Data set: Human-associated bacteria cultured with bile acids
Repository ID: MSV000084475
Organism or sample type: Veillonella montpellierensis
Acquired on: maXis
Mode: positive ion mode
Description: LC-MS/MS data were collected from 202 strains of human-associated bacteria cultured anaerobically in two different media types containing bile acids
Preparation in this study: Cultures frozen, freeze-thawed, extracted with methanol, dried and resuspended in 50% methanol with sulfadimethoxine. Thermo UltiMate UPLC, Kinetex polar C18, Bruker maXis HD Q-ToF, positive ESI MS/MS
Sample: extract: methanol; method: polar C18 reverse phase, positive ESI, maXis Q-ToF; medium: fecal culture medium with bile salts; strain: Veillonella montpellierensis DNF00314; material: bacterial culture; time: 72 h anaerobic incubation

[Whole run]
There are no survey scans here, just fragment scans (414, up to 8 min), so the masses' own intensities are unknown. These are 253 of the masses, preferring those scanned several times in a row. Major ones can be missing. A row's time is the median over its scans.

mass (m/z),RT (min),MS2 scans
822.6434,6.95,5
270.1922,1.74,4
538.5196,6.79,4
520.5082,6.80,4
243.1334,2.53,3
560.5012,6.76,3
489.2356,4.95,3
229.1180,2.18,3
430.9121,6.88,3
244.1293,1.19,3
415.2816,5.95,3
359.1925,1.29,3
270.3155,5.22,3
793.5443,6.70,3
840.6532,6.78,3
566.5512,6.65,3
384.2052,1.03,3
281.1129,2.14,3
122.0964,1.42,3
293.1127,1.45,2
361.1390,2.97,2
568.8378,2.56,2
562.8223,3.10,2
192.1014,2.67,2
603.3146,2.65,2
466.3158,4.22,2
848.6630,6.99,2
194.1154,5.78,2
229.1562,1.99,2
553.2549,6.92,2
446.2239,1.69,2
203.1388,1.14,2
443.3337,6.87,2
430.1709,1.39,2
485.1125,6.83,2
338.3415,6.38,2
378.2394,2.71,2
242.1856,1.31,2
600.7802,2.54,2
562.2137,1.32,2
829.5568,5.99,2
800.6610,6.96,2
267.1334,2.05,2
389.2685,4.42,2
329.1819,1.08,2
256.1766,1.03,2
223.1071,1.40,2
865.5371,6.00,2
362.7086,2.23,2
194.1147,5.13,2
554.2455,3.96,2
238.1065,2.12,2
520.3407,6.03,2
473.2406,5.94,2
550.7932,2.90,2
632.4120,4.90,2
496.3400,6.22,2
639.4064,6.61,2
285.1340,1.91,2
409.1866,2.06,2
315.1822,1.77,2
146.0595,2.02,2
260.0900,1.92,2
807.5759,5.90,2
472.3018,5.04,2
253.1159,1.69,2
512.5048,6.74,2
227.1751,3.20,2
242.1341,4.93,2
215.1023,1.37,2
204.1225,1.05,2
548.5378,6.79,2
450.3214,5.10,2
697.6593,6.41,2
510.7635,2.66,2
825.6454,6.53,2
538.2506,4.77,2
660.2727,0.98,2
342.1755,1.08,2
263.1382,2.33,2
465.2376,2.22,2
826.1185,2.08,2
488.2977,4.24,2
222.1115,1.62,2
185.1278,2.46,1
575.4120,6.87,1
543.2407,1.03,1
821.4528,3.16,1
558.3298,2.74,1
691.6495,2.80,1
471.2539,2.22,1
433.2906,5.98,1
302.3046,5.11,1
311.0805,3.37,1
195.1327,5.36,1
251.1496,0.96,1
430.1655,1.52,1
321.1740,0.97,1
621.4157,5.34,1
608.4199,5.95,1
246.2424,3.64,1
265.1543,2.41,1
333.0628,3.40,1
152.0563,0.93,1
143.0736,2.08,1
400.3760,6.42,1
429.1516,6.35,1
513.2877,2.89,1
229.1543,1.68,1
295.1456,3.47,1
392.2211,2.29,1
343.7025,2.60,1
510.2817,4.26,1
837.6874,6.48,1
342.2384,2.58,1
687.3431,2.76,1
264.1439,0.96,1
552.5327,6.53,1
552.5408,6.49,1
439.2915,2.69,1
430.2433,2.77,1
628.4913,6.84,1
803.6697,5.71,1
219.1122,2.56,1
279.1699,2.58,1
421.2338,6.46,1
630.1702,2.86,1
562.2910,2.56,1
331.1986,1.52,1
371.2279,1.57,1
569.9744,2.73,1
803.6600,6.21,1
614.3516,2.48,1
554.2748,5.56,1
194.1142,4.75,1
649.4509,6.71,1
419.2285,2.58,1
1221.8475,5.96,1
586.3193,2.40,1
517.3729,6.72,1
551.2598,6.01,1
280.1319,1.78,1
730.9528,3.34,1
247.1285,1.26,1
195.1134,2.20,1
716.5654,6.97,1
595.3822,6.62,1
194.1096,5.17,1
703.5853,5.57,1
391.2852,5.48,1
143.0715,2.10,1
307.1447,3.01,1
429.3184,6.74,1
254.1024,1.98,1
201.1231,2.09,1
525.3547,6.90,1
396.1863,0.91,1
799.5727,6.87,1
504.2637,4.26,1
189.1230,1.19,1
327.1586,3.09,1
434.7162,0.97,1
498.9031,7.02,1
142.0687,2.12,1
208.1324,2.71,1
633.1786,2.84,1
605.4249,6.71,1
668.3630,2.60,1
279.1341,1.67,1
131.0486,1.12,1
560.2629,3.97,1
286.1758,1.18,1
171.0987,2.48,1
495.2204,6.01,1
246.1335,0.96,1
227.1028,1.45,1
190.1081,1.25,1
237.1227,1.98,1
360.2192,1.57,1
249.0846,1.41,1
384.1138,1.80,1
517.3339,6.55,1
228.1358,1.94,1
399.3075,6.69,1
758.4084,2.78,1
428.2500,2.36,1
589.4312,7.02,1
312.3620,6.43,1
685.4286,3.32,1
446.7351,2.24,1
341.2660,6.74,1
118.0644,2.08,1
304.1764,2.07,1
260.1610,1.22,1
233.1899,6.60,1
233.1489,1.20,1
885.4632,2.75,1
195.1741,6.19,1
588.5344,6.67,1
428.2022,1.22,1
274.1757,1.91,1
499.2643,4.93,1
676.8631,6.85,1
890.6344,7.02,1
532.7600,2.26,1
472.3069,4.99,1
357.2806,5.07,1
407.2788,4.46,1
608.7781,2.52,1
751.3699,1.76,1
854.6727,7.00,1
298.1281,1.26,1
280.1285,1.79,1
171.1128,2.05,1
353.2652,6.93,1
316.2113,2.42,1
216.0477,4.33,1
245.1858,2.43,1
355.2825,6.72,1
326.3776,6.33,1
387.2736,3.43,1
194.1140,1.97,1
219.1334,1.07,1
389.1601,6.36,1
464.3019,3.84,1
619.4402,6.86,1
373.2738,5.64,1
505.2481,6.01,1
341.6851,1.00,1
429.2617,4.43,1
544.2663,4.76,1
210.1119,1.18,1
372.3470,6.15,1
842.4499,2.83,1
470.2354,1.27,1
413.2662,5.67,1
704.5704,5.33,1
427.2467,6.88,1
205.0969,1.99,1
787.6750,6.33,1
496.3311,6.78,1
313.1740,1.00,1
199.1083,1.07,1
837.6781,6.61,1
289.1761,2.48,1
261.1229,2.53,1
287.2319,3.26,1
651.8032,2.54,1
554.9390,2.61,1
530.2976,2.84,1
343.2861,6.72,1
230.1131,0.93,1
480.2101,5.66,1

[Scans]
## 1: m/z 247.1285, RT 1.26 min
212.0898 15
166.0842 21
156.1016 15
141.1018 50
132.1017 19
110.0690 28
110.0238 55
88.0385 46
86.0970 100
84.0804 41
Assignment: Likely aspartylleucine, CC(C)CC(NC(=O)C(N)CC(=O)O)C(=O)O or a close isomer (C10H18N2O5, [M+H]+). Likely class: Carboxylic acids and derivatives.
Ranked candidates for C10H18N2O5 [M+H]+:
- aspartylleucine, CC(C)CC(NC(=O)C(N)CC(=O)O)C(=O)O: 35%
- Asp-Ile, CCC(C)C(NC(=O)C(N)CC(=O)O)C(=O)O: 4%
- none of these: 61%
Assigned peaks:
- m/z 84.0804 C5H10N+ (C5H9NO5 lost)
- m/z 86.0970 C5H12N+ (C5H7NO5 lost)
- m/z 88.0385 C3H6NO2+ (C7H13NO3 lost)
- m/z 110.0238 C5H4NO2+
- m/z 132.1017 C6H14NO2+ (C4H5NO3 lost)
- m/z 141.1018 C7H13N2O+ (C3H6O4 lost)
- m/z 156.1016 C8H14NO2+ (C2H5NO3 lost)

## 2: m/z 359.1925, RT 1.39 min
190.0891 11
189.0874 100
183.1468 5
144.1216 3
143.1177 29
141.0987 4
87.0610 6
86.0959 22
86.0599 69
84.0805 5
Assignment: Ion C15H27N4O6+, likely [M+H]+ of C15H26N4O6; structure open. Likely class: Carboxylic acids and derivatives.
Ranked candidates for C15H26N4O6 [M+H]+:
- CC(C)CC(NC(=O)CN)C(=O)N1CC(O)CC1C(=O)NCC(=O)O (in silico): 10%
- CCC(C)C(NC(=O)CN)C(=O)N1CC(O)CC1C(=O)NCC(=O)O (in silico): 4%
- none of these: 86%
Assigned peaks:
- m/z 84.0805 C5H10N+
- m/z 86.0599 C4H8NO+
- m/z 86.0959 C5H12N+
- m/z 143.1177 C7H15N2O+
- m/z 189.0874 C7H13N2O4+ (C8H14N2O2 lost)

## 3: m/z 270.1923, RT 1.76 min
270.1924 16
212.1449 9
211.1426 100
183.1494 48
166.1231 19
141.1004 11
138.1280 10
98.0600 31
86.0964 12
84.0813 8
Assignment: Ion C12H24N5O2+, likely [M+H]+ of C12H23N5O2; structure open. Likely class: Carboxylic acids and derivatives.
Ranked candidates for C12H23N5O2 [M+H]+:
- cyclo(L-Leu-Arg), CC(C)CC1NC(=O)C(CCCNC(=N)N)NC1=O: 44%
- CCC(C)C1NC(=O)C(CCCNC(=N)N)NC1=O (in silico): 7%
- none of these: 49%
Assigned peaks:
- m/z 84.0813 C5H10N+ (C7H14N4O2 lost)
- m/z 86.0964 C5H12N+ (C7H12N4O2 lost)
- m/z 98.0600 C5H8NO+ (C7H16N4O lost)
- m/z 138.1280 C9H16N+ (C3H8N4O2 lost)
- m/z 166.1231 C10H16NO+ (C2H8N4O lost)
- m/z 183.1494 C10H19N2O+ (C2H5N3O lost)
- m/z 211.1426 C9H17N5O+•
- m/z 270.1924 C12H24N5O2+ precursor

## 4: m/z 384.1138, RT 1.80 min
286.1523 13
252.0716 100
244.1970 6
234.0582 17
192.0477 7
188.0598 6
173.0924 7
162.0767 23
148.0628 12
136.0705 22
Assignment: Tentatively S-N6-succinyladenosine, O=C(O)CC(Nc1ncnc2c1ncn2C1OC(CO)C(O)C1O)C(=O)O (C14H17N5O8, [M+H]+).
Ranked candidates for C14H17N5O8 [M+H]+:
- S-N6-succinyladenosine, O=C(O)CC(Nc1ncnc2c1ncn2C1OC(CO)C(O)C1O)C(=O)O: 51%
- none of these: 49%
Assigned peaks:
- m/z 148.0628 C8H8N2O+•
- m/z 173.0924 C7H13N2O3+
- m/z 234.0582 C6H10N4O6+•

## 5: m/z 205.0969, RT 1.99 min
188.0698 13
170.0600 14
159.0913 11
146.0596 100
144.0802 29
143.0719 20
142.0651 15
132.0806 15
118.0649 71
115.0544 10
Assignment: Tryptophan, C11H12N2O2, [M+H]+, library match (level 2). SMILES NC(Cc1c[nH]c2ccccc12)C(=O)O. Belongs to Organoheterocyclic compounds > Indoles and derivatives.
Assigned peaks:
- m/z 115.0544 C9H7+ (C2H6N2O2 lost)
- m/z 118.0649 C8H8N+ from *c1c[nH]c2ccccc12
- m/z 132.0806 C9H10N+ from *Cc1c[nH]c2ccccc12
- m/z 142.0651 C10H8N+ (CH5NO2 lost)
- m/z 144.0802 C10H10N+ (CH3NO2 lost)
- m/z 146.0596 C9H8NO+ (C2H5NO lost)
- m/z 159.0913 C10H11N2+ tryptophan immonium
- m/z 170.0600 C11H8NO+ (H2O + NH3 lost)
- m/z 188.0698 C11H10NO2+ (NH3 lost)

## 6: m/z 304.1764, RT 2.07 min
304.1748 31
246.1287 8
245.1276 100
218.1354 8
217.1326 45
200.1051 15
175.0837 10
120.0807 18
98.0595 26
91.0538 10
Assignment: Likely N=C(N)NCCCC1NC(=O)C(Cc2ccccc2)NC1=O or a close isomer (C15H21N5O2, [M+H]+). Likely class: Carboxylic acids and derivatives.
Assigned peaks:
- m/z 91.0538 C7H7+
- m/z 98.0595 C5H8NO+
- m/z 120.0807 C8H10N+ (C7H12N4O2 lost)
- m/z 200.1051 C11H12N4+•
- m/z 217.1326 C13H17N2O+ (C2H5N3O lost)
- m/z 245.1276 C14H17N2O2+ (CH5N3 lost)
- m/z 304.1748 C15H22N5O2+ precursor

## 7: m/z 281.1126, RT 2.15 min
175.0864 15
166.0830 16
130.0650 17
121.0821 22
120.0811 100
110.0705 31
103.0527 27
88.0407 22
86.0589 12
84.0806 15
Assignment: Tentatively Asp-Phe, NC(CC(=O)O)C(=O)NC(Cc1ccccc1)C(=O)O or a related isomer (C13H16N2O5, [M+H]+).
Ranked candidates for C13H16N2O5 [M+H]+:
- Asp-Phe, NC(CC(=O)O)C(=O)NC(Cc1ccccc1)C(=O)O: 37%
- H-phe-asp-oh, NC(Cc1ccccc1)C(=O)NC(CC(=O)O)C(=O)O: 28%
- none of these: 35%
Assigned peaks:
- m/z 84.0806 C5H10N+ (C8H7NO5 lost)
- m/z 120.0811 C8H10N+ (C5H7NO5 lost)
- m/z 130.0650 C9H8N+ (C4H9NO5 lost)
- m/z 175.0864 C10H11N2O+ (C3H6O4 lost)

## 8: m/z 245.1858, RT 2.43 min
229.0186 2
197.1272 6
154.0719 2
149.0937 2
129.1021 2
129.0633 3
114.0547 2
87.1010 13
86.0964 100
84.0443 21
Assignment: Likely H-Ile-Leu-OH, CCC(C)C(N)C(=O)NC(CC(C)C)C(=O)O or a close isomer (C12H24N2O3, [M+H]+). Likely class: Carboxylic acids and derivatives.
Assigned peaks:
- m/z 84.0443 C4H6NO+ (C8H19NO2 lost)
- m/z 86.0964 C5H12N+ (C7H13NO3 lost)

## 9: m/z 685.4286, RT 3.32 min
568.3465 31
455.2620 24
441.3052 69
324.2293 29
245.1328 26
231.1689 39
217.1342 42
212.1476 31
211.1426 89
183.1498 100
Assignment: Tentatively CCC(C)C(NC(=O)C(NC(=O)C1CCCN1C(=O)C(Cc1ccccc1)NC(=O)C1CCCN1)C(C)CC)C(=O)NC(C(=O)O)C(C)C or a related isomer (C36H56N6O7, [M+H]+). Likely class: Polypeptides.
Ranked candidates for C36H56N6O7 [M+H]+:
- CCC(C)C(NC(=O)C(NC(=O)C1CCCN1C(=O)C(Cc1ccccc1)NC(=O)C1CCCN1)C(C)CC)C(=O)NC(C(=O)O)C(C)C: 15%
- none of these: 85%
Assigned peaks:
- m/z 183.1498 C10H19N2O+
- m/z 211.1426 C9H17N5O+•
- m/z 217.1342 C13H17N2O+
- m/z 245.1328 C19H17+
- m/z 455.2620 C20H35N6O6+
- m/z 568.3465 C31H46N5O5+ (C5H11NO2 lost)

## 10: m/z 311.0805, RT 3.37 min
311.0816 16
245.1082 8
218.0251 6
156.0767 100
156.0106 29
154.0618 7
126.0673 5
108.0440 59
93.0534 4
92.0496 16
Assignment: Likely Sulfadimethoxine, COc1cc(NS(=O)(=O)c2ccc(N)cc2)nc(OC)n1 (C12H14N4O4S, [M+H]+).
Ranked candidates for C12H14N4O4S [M+H]+:
- Sulfadimethoxine, COc1cc(NS(=O)(=O)c2ccc(N)cc2)nc(OC)n1: 77%
- sulphamoprine, COc1cc(OC)nc(NS(=O)(=O)c2ccc(N)cc2)n1: 9%
- Sulfadoxine, COc1ncnc(NS(=O)(=O)c2ccc(N)cc2)c1OC: 5%
- none of these: 9%
Assigned peaks:
- m/z 92.0496 C6H6N+ from *c1ccc(N)cc1
- m/z 108.0440 C6H6NO+
- m/z 154.0618 C6H8N3O2+ from *Nc1cc(OC)nc(OC)n1
- m/z 156.0106 C6H6NO2S+ from *S(=O)(=O)c1ccc(N)cc1
- m/z 156.0767 C6H10N3O2+ from *Nc1cc(OC)nc(OC)n1
- m/z 311.0816 C12H15N4O4S+ precursor

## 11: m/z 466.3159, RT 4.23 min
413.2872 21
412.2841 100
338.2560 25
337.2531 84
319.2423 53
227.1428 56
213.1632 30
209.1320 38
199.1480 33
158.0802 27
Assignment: [M+H]+ of glycocholic acid (C26H43NO6); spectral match. CC(CCC(=O)NCC(=O)O)C1CCC2C3C(O)CC4CC(O)CCC4(C)C3CC(O)C12C. (Lipids and lipid-like molecules > Steroids and steroid derivatives).
Assigned peaks:
- m/z 158.0802 C7H12NO3+ from *C(C)CCC(=O)NCC(=O)O
- m/z 199.1480 C15H19+
- m/z 209.1320 C16H17+
- m/z 213.1632 C16H21+
- m/z 227.1428 C16H19O+
- m/z 319.2423 C24H31+
- m/z 337.2531 C24H33O+
- m/z 412.2841 C26H38NO3+ (3 H2O lost)

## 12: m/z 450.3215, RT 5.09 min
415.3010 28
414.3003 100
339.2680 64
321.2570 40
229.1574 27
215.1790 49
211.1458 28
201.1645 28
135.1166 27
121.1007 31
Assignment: Glycoursodeoxycholic acid, CC(CCC(=O)NCC(=O)O)C1CCC2C3C(O)CC4CC(O)CCC4(C)C3CCC12C or a close isomer (C26H43NO5, [M+H]+). Likely class: Steroids and steroid derivatives.
Assigned peaks:
- m/z 121.1007 C9H13+
- m/z 135.1166 C10H15+
- m/z 201.1645 C15H21+
- m/z 215.1790 C16H23+
- m/z 229.1574 C16H21O+
- m/z 321.2570 C24H33+
- m/z 339.2680 C24H35O+
- m/z 414.3003 C26H40NO3+ (2 H2O lost)

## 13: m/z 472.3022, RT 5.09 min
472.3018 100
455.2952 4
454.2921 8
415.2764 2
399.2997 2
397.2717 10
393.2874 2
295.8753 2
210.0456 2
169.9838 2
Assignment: Appears at about the same time as scan 12, and together they fit one molecule, C26H43NO5, as [M+H]+ there and [M+Na]+ here. Going by this scan only: Tentatively glycodeoxycholic acid, CC(CCC(=O)NCC(=O)O)C1CCC2C3CCC4CC(O)CCC4(C)C3CC(O)C12C or a related isomer (C26H43NO5, [M+Na]+). Likely class: Steroids and steroid derivatives.
Ranked candidates for C26H43NO5 [M+Na]+:
- glycodeoxycholic acid, CC(CCC(=O)NCC(=O)O)C1CCC2C3CCC4CC(O)CCC4(C)C3CC(O)C12C: 33%
- Glycohyodeoxycholic acid, CC(CCC(=O)NCC(=O)O)C1CCC2C3CC(O)C4CC(O)CCC4(C)C3CCC12C: 4%
- CNC(=O)OC1CCC2(C)C(CCC3C2CC(O)C2(C)C(C(C)CCC(=O)O)CCC32)C1: 3%
- none of these: 60%
Assigned peaks:
- m/z 393.2874 C23H39NO4+•
- m/z 397.2717 C24H38NaO3+ (C2H5NO2 lost)
- m/z 454.2921 C26H41NNaO4+ (H2O lost)
- m/z 472.3018 C26H43NNaO5+ precursor

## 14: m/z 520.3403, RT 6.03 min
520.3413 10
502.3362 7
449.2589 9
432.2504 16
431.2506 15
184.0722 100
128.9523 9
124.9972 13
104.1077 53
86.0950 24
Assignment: Level 3: LPC 18:2 | C26H50NO7P | [M+H]+. The chain is known only by its carbons and double bonds.
Assigned peaks:
- m/z 104.1077 C5H14NO+
- m/z 432.2504 C21H39NO6P+ (C5H12O lost)
- m/z 520.3413 C26H51NO7P+ precursor

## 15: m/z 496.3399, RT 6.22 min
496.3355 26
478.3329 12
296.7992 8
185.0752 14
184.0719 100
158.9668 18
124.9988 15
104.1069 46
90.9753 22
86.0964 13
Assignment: [M+H]+ of LPC 16:0, C24H50NO7P (rule-based lipid annotation). The spectrum gives chain length, not branching or attachment site.
Assigned peaks:
- m/z 86.0964 C5H12N+
- m/z 104.1069 C5H14NO+
- m/z 124.9988 C2H6O4P+
- m/z 496.3355 C24H51NO7P+ precursor

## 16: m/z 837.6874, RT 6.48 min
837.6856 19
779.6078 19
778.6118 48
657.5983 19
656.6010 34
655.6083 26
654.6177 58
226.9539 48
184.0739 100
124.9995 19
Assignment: A weak lead: SM 44:4;O2, C49H93N2O6P, [M+H]+.
Assigned peaks:
- m/z 124.9995 C2H6O4P+
- m/z 184.0739 C5H15NO4P+
- m/z 654.6177 C44H80NO2+ (C5H14NO4P lost)
- m/z 778.6118 C46H85NO6P+ (C3H9N lost)
- m/z 779.6078 C45H84N2O6P+ (C4H10 lost)
- m/z 837.6856 C49H94N2O6P+ precursor

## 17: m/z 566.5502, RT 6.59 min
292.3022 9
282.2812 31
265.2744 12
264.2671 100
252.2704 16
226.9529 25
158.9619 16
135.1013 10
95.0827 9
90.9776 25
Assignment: Cer 18:1;O2/18:0, C36H71NO3, [M+H]+; ceramide by its class-specific fragments. Double-bond positions are not determined.
Assigned peaks:
- m/z 135.1013 C6H15O3+
- m/z 264.2671 C18H34N+

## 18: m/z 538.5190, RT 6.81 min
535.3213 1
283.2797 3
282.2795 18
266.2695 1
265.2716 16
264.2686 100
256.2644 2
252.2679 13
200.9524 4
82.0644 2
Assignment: Fragments are those of a ceramide. Mass fits Cer 18:1;O2/16:0, C34H67NO3, as [M+H]+.
Assigned peaks:
- m/z 252.2679 C17H34N+
- m/z 264.2686 C18H34N+
- m/z 282.2795 C18H36NO+

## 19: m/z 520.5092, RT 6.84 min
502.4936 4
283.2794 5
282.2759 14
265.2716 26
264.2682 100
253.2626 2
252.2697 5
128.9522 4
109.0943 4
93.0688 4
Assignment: Fragments are those of a ceramide. Mass fits Cer 18:1;O2/16:0, C34H67NO3, as [M+H-H2O]+. Double-bond positions are not determined.
Assigned peaks:
- m/z 252.2697 C17H34N+
- m/z 264.2682 C18H34N+

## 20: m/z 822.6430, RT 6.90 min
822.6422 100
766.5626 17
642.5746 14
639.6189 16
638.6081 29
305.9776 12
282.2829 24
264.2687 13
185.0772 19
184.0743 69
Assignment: A weak lead: PC O-40:5, C48H88NO7P, [M+H]+. A better scan would help confirm this.
Assigned peaks:
- m/z 184.0743 C5H15NO4P+
- m/z 264.2687 C18H34N+
- m/z 638.6081 C40H80NO4+ (C8H9O3P lost)
- m/z 822.6422 C48H89NO7P+ precursor

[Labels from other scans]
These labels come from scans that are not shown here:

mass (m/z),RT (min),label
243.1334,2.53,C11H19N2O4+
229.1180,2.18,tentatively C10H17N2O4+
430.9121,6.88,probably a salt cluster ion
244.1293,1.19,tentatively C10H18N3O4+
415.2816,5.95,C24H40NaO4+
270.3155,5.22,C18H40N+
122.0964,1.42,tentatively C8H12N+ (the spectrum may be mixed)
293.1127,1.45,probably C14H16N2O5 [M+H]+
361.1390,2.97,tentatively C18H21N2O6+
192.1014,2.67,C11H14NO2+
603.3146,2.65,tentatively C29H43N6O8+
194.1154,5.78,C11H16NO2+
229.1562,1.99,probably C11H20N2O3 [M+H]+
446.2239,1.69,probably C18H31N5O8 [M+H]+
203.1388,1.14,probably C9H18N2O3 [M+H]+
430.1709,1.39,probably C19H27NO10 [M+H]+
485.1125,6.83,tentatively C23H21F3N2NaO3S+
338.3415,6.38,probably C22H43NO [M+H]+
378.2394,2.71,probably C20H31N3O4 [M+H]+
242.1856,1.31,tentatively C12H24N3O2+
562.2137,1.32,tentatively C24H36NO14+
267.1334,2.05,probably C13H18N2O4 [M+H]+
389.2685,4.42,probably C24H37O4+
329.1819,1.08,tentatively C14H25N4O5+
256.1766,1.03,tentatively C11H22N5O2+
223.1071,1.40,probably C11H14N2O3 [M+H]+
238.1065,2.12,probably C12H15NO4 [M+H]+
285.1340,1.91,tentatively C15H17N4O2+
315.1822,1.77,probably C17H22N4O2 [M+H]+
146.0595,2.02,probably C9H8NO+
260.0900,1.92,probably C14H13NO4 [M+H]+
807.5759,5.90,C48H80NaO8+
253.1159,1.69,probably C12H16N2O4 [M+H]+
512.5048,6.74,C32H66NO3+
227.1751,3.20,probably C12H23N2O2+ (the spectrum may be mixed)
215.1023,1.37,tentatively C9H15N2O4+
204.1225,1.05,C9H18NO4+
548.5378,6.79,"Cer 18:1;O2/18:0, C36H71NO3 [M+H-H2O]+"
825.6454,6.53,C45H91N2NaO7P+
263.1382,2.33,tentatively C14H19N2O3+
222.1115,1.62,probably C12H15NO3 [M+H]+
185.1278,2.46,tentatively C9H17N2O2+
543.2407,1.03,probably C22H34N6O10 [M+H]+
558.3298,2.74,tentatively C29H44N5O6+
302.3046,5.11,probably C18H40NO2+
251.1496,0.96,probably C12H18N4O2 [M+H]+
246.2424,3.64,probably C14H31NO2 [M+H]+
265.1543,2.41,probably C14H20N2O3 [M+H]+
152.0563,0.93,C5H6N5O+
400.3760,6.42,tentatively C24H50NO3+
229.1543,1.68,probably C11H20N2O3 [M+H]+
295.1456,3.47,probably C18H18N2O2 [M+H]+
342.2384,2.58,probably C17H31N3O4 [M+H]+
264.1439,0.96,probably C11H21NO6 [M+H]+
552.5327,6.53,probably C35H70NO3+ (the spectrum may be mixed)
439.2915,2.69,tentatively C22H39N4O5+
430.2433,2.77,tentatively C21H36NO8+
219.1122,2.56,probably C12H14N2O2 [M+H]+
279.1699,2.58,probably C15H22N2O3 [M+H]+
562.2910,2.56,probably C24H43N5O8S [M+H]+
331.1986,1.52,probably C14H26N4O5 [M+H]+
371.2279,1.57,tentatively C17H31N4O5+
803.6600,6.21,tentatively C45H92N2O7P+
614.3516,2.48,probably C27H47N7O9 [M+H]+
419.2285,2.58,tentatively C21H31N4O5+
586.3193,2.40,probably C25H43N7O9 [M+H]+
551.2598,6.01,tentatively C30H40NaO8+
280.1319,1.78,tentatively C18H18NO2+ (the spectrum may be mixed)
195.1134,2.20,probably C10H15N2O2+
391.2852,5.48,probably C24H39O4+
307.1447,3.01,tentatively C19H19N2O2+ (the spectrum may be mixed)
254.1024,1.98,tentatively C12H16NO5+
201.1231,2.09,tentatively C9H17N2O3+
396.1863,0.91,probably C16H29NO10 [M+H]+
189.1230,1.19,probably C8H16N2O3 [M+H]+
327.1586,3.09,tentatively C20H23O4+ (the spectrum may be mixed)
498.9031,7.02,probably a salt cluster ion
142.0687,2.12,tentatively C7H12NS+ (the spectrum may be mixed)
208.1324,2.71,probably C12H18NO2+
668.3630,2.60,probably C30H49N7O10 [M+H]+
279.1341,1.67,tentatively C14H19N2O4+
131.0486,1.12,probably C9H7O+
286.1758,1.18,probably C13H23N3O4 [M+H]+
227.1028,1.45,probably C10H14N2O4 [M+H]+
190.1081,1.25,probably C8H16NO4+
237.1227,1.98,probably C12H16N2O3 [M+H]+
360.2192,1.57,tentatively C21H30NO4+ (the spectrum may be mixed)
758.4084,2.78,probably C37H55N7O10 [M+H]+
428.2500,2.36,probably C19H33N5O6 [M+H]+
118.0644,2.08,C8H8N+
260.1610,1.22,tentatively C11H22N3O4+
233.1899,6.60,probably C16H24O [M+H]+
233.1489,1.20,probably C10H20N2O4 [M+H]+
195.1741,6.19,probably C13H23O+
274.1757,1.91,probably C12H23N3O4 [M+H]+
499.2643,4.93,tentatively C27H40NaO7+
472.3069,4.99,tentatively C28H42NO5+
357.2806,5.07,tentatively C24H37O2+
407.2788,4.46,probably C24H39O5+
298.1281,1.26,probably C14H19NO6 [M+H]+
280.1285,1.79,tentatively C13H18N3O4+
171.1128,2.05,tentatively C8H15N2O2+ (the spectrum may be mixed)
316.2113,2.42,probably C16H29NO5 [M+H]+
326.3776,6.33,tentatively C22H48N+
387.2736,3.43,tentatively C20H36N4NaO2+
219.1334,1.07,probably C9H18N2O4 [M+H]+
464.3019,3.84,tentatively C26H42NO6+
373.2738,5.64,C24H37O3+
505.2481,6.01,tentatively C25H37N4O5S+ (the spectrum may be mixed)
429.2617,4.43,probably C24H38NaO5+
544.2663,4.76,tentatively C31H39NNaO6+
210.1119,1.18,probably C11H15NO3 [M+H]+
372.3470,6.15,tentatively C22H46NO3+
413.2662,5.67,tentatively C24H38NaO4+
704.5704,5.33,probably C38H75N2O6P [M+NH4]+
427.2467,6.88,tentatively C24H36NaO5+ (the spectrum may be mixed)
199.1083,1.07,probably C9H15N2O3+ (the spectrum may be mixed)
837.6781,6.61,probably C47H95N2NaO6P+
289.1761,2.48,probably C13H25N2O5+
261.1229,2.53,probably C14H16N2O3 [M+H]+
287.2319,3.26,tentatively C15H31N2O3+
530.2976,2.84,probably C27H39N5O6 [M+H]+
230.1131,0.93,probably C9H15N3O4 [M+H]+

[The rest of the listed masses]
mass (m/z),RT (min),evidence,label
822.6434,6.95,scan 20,"tentatively PC O-40:5, C48H88NO7P [M+H]+"
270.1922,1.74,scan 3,probably C12H23N5O2 [M+H]+
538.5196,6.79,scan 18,"Cer 18:1;O2/16:0, C34H67NO3 [M+H]+"
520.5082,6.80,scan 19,"Cer 18:1;O2/16:0, C34H67NO3 [M+H-H2O]+"
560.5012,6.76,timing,probably [M+Na]+ of the molecule that gives 538.5196 (Cer 18:1;O2/16:0)
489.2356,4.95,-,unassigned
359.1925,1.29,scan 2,probably C15H26N4O6 [M+H]+
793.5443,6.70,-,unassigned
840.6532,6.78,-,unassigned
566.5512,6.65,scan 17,"Cer 18:1;O2/18:0, C36H71NO3 [M+H]+"
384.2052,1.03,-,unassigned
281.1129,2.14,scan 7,"tentatively Asp-Phe or an isomer, C13H16N2O5 [M+H]+"
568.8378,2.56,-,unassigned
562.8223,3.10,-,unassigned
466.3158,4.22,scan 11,"putatively glycocholic acid, C26H43NO6 [M+H]+"
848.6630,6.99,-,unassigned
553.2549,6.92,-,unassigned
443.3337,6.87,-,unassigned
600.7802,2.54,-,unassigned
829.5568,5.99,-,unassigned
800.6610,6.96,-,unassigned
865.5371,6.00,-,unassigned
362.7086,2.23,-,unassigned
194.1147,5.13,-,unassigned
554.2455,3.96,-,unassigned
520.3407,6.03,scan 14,"LPC 18:2, C26H50NO7P [M+H]+"
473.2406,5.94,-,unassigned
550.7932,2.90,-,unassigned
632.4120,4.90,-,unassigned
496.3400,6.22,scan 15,"LPC 16:0, C24H50NO7P [M+H]+"
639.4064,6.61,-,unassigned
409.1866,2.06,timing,probably [2M+H]+ of the molecule that gives 205.0969 (putatively Tryptophan)
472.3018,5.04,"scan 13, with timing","tentatively glycodeoxycholic acid or an isomer, C26H43NO5 [M+Na]+, though it may just be [M+Na]+ of the molecule that gives 450.3214 (Glycoursodeoxycholic acid or an isomer)"
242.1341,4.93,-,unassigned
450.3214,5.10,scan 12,"Glycoursodeoxycholic acid or an isomer, C26H43NO5 [M+H]+"
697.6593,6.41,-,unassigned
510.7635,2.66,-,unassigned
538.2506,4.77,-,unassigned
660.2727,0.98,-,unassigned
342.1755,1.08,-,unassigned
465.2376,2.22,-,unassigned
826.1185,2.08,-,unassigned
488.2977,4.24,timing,probably [M+Na]+ of the molecule that gives 466.3158 (putatively glycocholic acid)
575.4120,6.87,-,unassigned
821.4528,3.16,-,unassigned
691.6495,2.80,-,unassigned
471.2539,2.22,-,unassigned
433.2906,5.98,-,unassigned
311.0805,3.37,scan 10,"likely Sulfadimethoxine, C12H14N4O4S [M+H]+, often an added standard"
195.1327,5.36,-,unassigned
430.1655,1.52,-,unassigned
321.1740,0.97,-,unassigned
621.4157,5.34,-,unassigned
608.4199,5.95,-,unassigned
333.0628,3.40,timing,"probably [M+Na]+ of the molecule that gives 311.0805 (likely Sulfadimethoxine), often an added standard"
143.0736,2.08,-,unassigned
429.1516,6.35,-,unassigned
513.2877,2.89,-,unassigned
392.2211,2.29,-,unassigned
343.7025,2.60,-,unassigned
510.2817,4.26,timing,probably [M+2Na-H]+ of the molecule that gives 466.3158 (putatively glycocholic acid)
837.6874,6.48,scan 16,"tentatively SM 44:4;O2, C49H93N2O6P [M+H]+"
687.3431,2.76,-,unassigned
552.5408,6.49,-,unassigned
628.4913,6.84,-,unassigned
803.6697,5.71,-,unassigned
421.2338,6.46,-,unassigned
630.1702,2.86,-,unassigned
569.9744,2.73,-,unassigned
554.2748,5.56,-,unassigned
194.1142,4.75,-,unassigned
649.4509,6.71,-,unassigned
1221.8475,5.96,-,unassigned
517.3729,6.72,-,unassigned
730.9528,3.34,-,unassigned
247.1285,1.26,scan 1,"likely aspartylleucine or an isomer, C10H18N2O5 [M+H]+"
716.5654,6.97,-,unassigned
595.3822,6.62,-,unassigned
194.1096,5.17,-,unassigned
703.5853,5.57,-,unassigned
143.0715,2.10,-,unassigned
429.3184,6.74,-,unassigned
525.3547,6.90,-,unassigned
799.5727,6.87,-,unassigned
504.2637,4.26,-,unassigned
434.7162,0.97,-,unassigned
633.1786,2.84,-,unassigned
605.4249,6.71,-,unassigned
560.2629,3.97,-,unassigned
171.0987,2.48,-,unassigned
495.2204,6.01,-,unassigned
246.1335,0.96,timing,probably [M+H-H2O]+ of the molecule that gives 264.1439 (C11H21NO6)
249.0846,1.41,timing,probably [M+Na]+ of the molecule that gives 227.1028 (C10H14N2O4)
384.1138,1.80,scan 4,"tentatively S-N6-succinyladenosine, C14H17N5O8 [M+H]+"
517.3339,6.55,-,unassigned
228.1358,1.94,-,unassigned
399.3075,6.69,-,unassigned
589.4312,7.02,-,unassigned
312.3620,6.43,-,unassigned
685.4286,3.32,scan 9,"tentatively CCC(C)C(NC(=O)C(NC(=O)C1CCCN1C(=O)C(Cc1ccccc1)NC(=O)C1CCCN1)C(C)CC)C(=O)NC(C(=O)O)C(C)C or an isomer, C36H56N6O7 [M+H]+"
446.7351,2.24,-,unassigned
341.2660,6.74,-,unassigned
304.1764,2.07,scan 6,"likely N=C(N)NCCCC1NC(=O)C(Cc2ccccc2)NC1=O or an isomer, C15H21N5O2 [M+H]+"
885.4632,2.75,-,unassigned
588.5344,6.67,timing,probably [M+Na]+ of the molecule that gives 566.5512 (Cer 18:1;O2/18:0)
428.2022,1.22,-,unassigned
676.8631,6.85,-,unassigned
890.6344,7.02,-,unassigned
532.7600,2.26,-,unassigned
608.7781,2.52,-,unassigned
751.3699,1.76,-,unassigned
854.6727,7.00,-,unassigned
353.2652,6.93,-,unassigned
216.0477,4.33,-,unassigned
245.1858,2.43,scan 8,"likely H-Ile-Leu-OH or an isomer, C12H24N2O3 [M+H]+"
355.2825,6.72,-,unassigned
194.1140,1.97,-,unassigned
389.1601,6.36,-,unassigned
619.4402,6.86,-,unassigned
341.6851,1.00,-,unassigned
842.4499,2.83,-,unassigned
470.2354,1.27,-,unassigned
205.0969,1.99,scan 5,"putatively Tryptophan, C11H12N2O2 [M+H]+"
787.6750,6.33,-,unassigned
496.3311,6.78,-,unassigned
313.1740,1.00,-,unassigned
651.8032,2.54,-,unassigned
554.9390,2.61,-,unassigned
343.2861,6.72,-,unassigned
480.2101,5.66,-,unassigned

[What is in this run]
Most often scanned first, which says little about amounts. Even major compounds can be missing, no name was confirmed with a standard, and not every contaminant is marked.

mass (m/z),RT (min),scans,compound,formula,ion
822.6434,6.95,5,tentatively PC O-40:5,C48H88NO7P,[M+H]+
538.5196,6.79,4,Cer 18:1;O2/16:0,C34H67NO3,[M+H]+
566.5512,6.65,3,Cer 18:1;O2/18:0,C36H71NO3,[M+H]+
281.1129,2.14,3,tentatively Asp-Phe or an isomer,C13H16N2O5,[M+H]+
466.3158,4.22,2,putatively glycocholic acid,C26H43NO6,[M+H]+
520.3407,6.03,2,LPC 18:2,C26H50NO7P,[M+H]+
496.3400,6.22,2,LPC 16:0,C24H50NO7P,[M+H]+
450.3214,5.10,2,Glycoursodeoxycholic acid or an isomer,C26H43NO5,[M+H]+
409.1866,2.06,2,putatively Tryptophan,C11H12N2O2,probably [2M+H]+
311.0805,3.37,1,"likely Sulfadimethoxine, often an added standard",C12H14N4O4S,[M+H]+
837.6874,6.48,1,tentatively SM 44:4;O2,C49H93N2O6P,[M+H]+
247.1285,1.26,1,likely aspartylleucine or an isomer,C10H18N2O5,[M+H]+
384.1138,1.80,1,tentatively S-N6-succinyladenosine,C14H17N5O8,[M+H]+
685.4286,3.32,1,tentatively CCC(C)C(NC(=O)C(NC(=O)C1CCCN1C(=O)C(Cc1ccccc1)NC(=O)C1CCCN1)C(C)CC)C(=O)NC(C(=O)O)C(C)C or an isomer,C36H56N6O7,[M+H]+
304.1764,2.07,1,likely N=C(N)NCCCC1NC(=O)C(Cc2ccccc2)NC1=O or an isomer,C15H21N5O2,[M+H]+
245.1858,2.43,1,likely H-Ile-Leu-OH or an isomer,C12H24N2O3,[M+H]+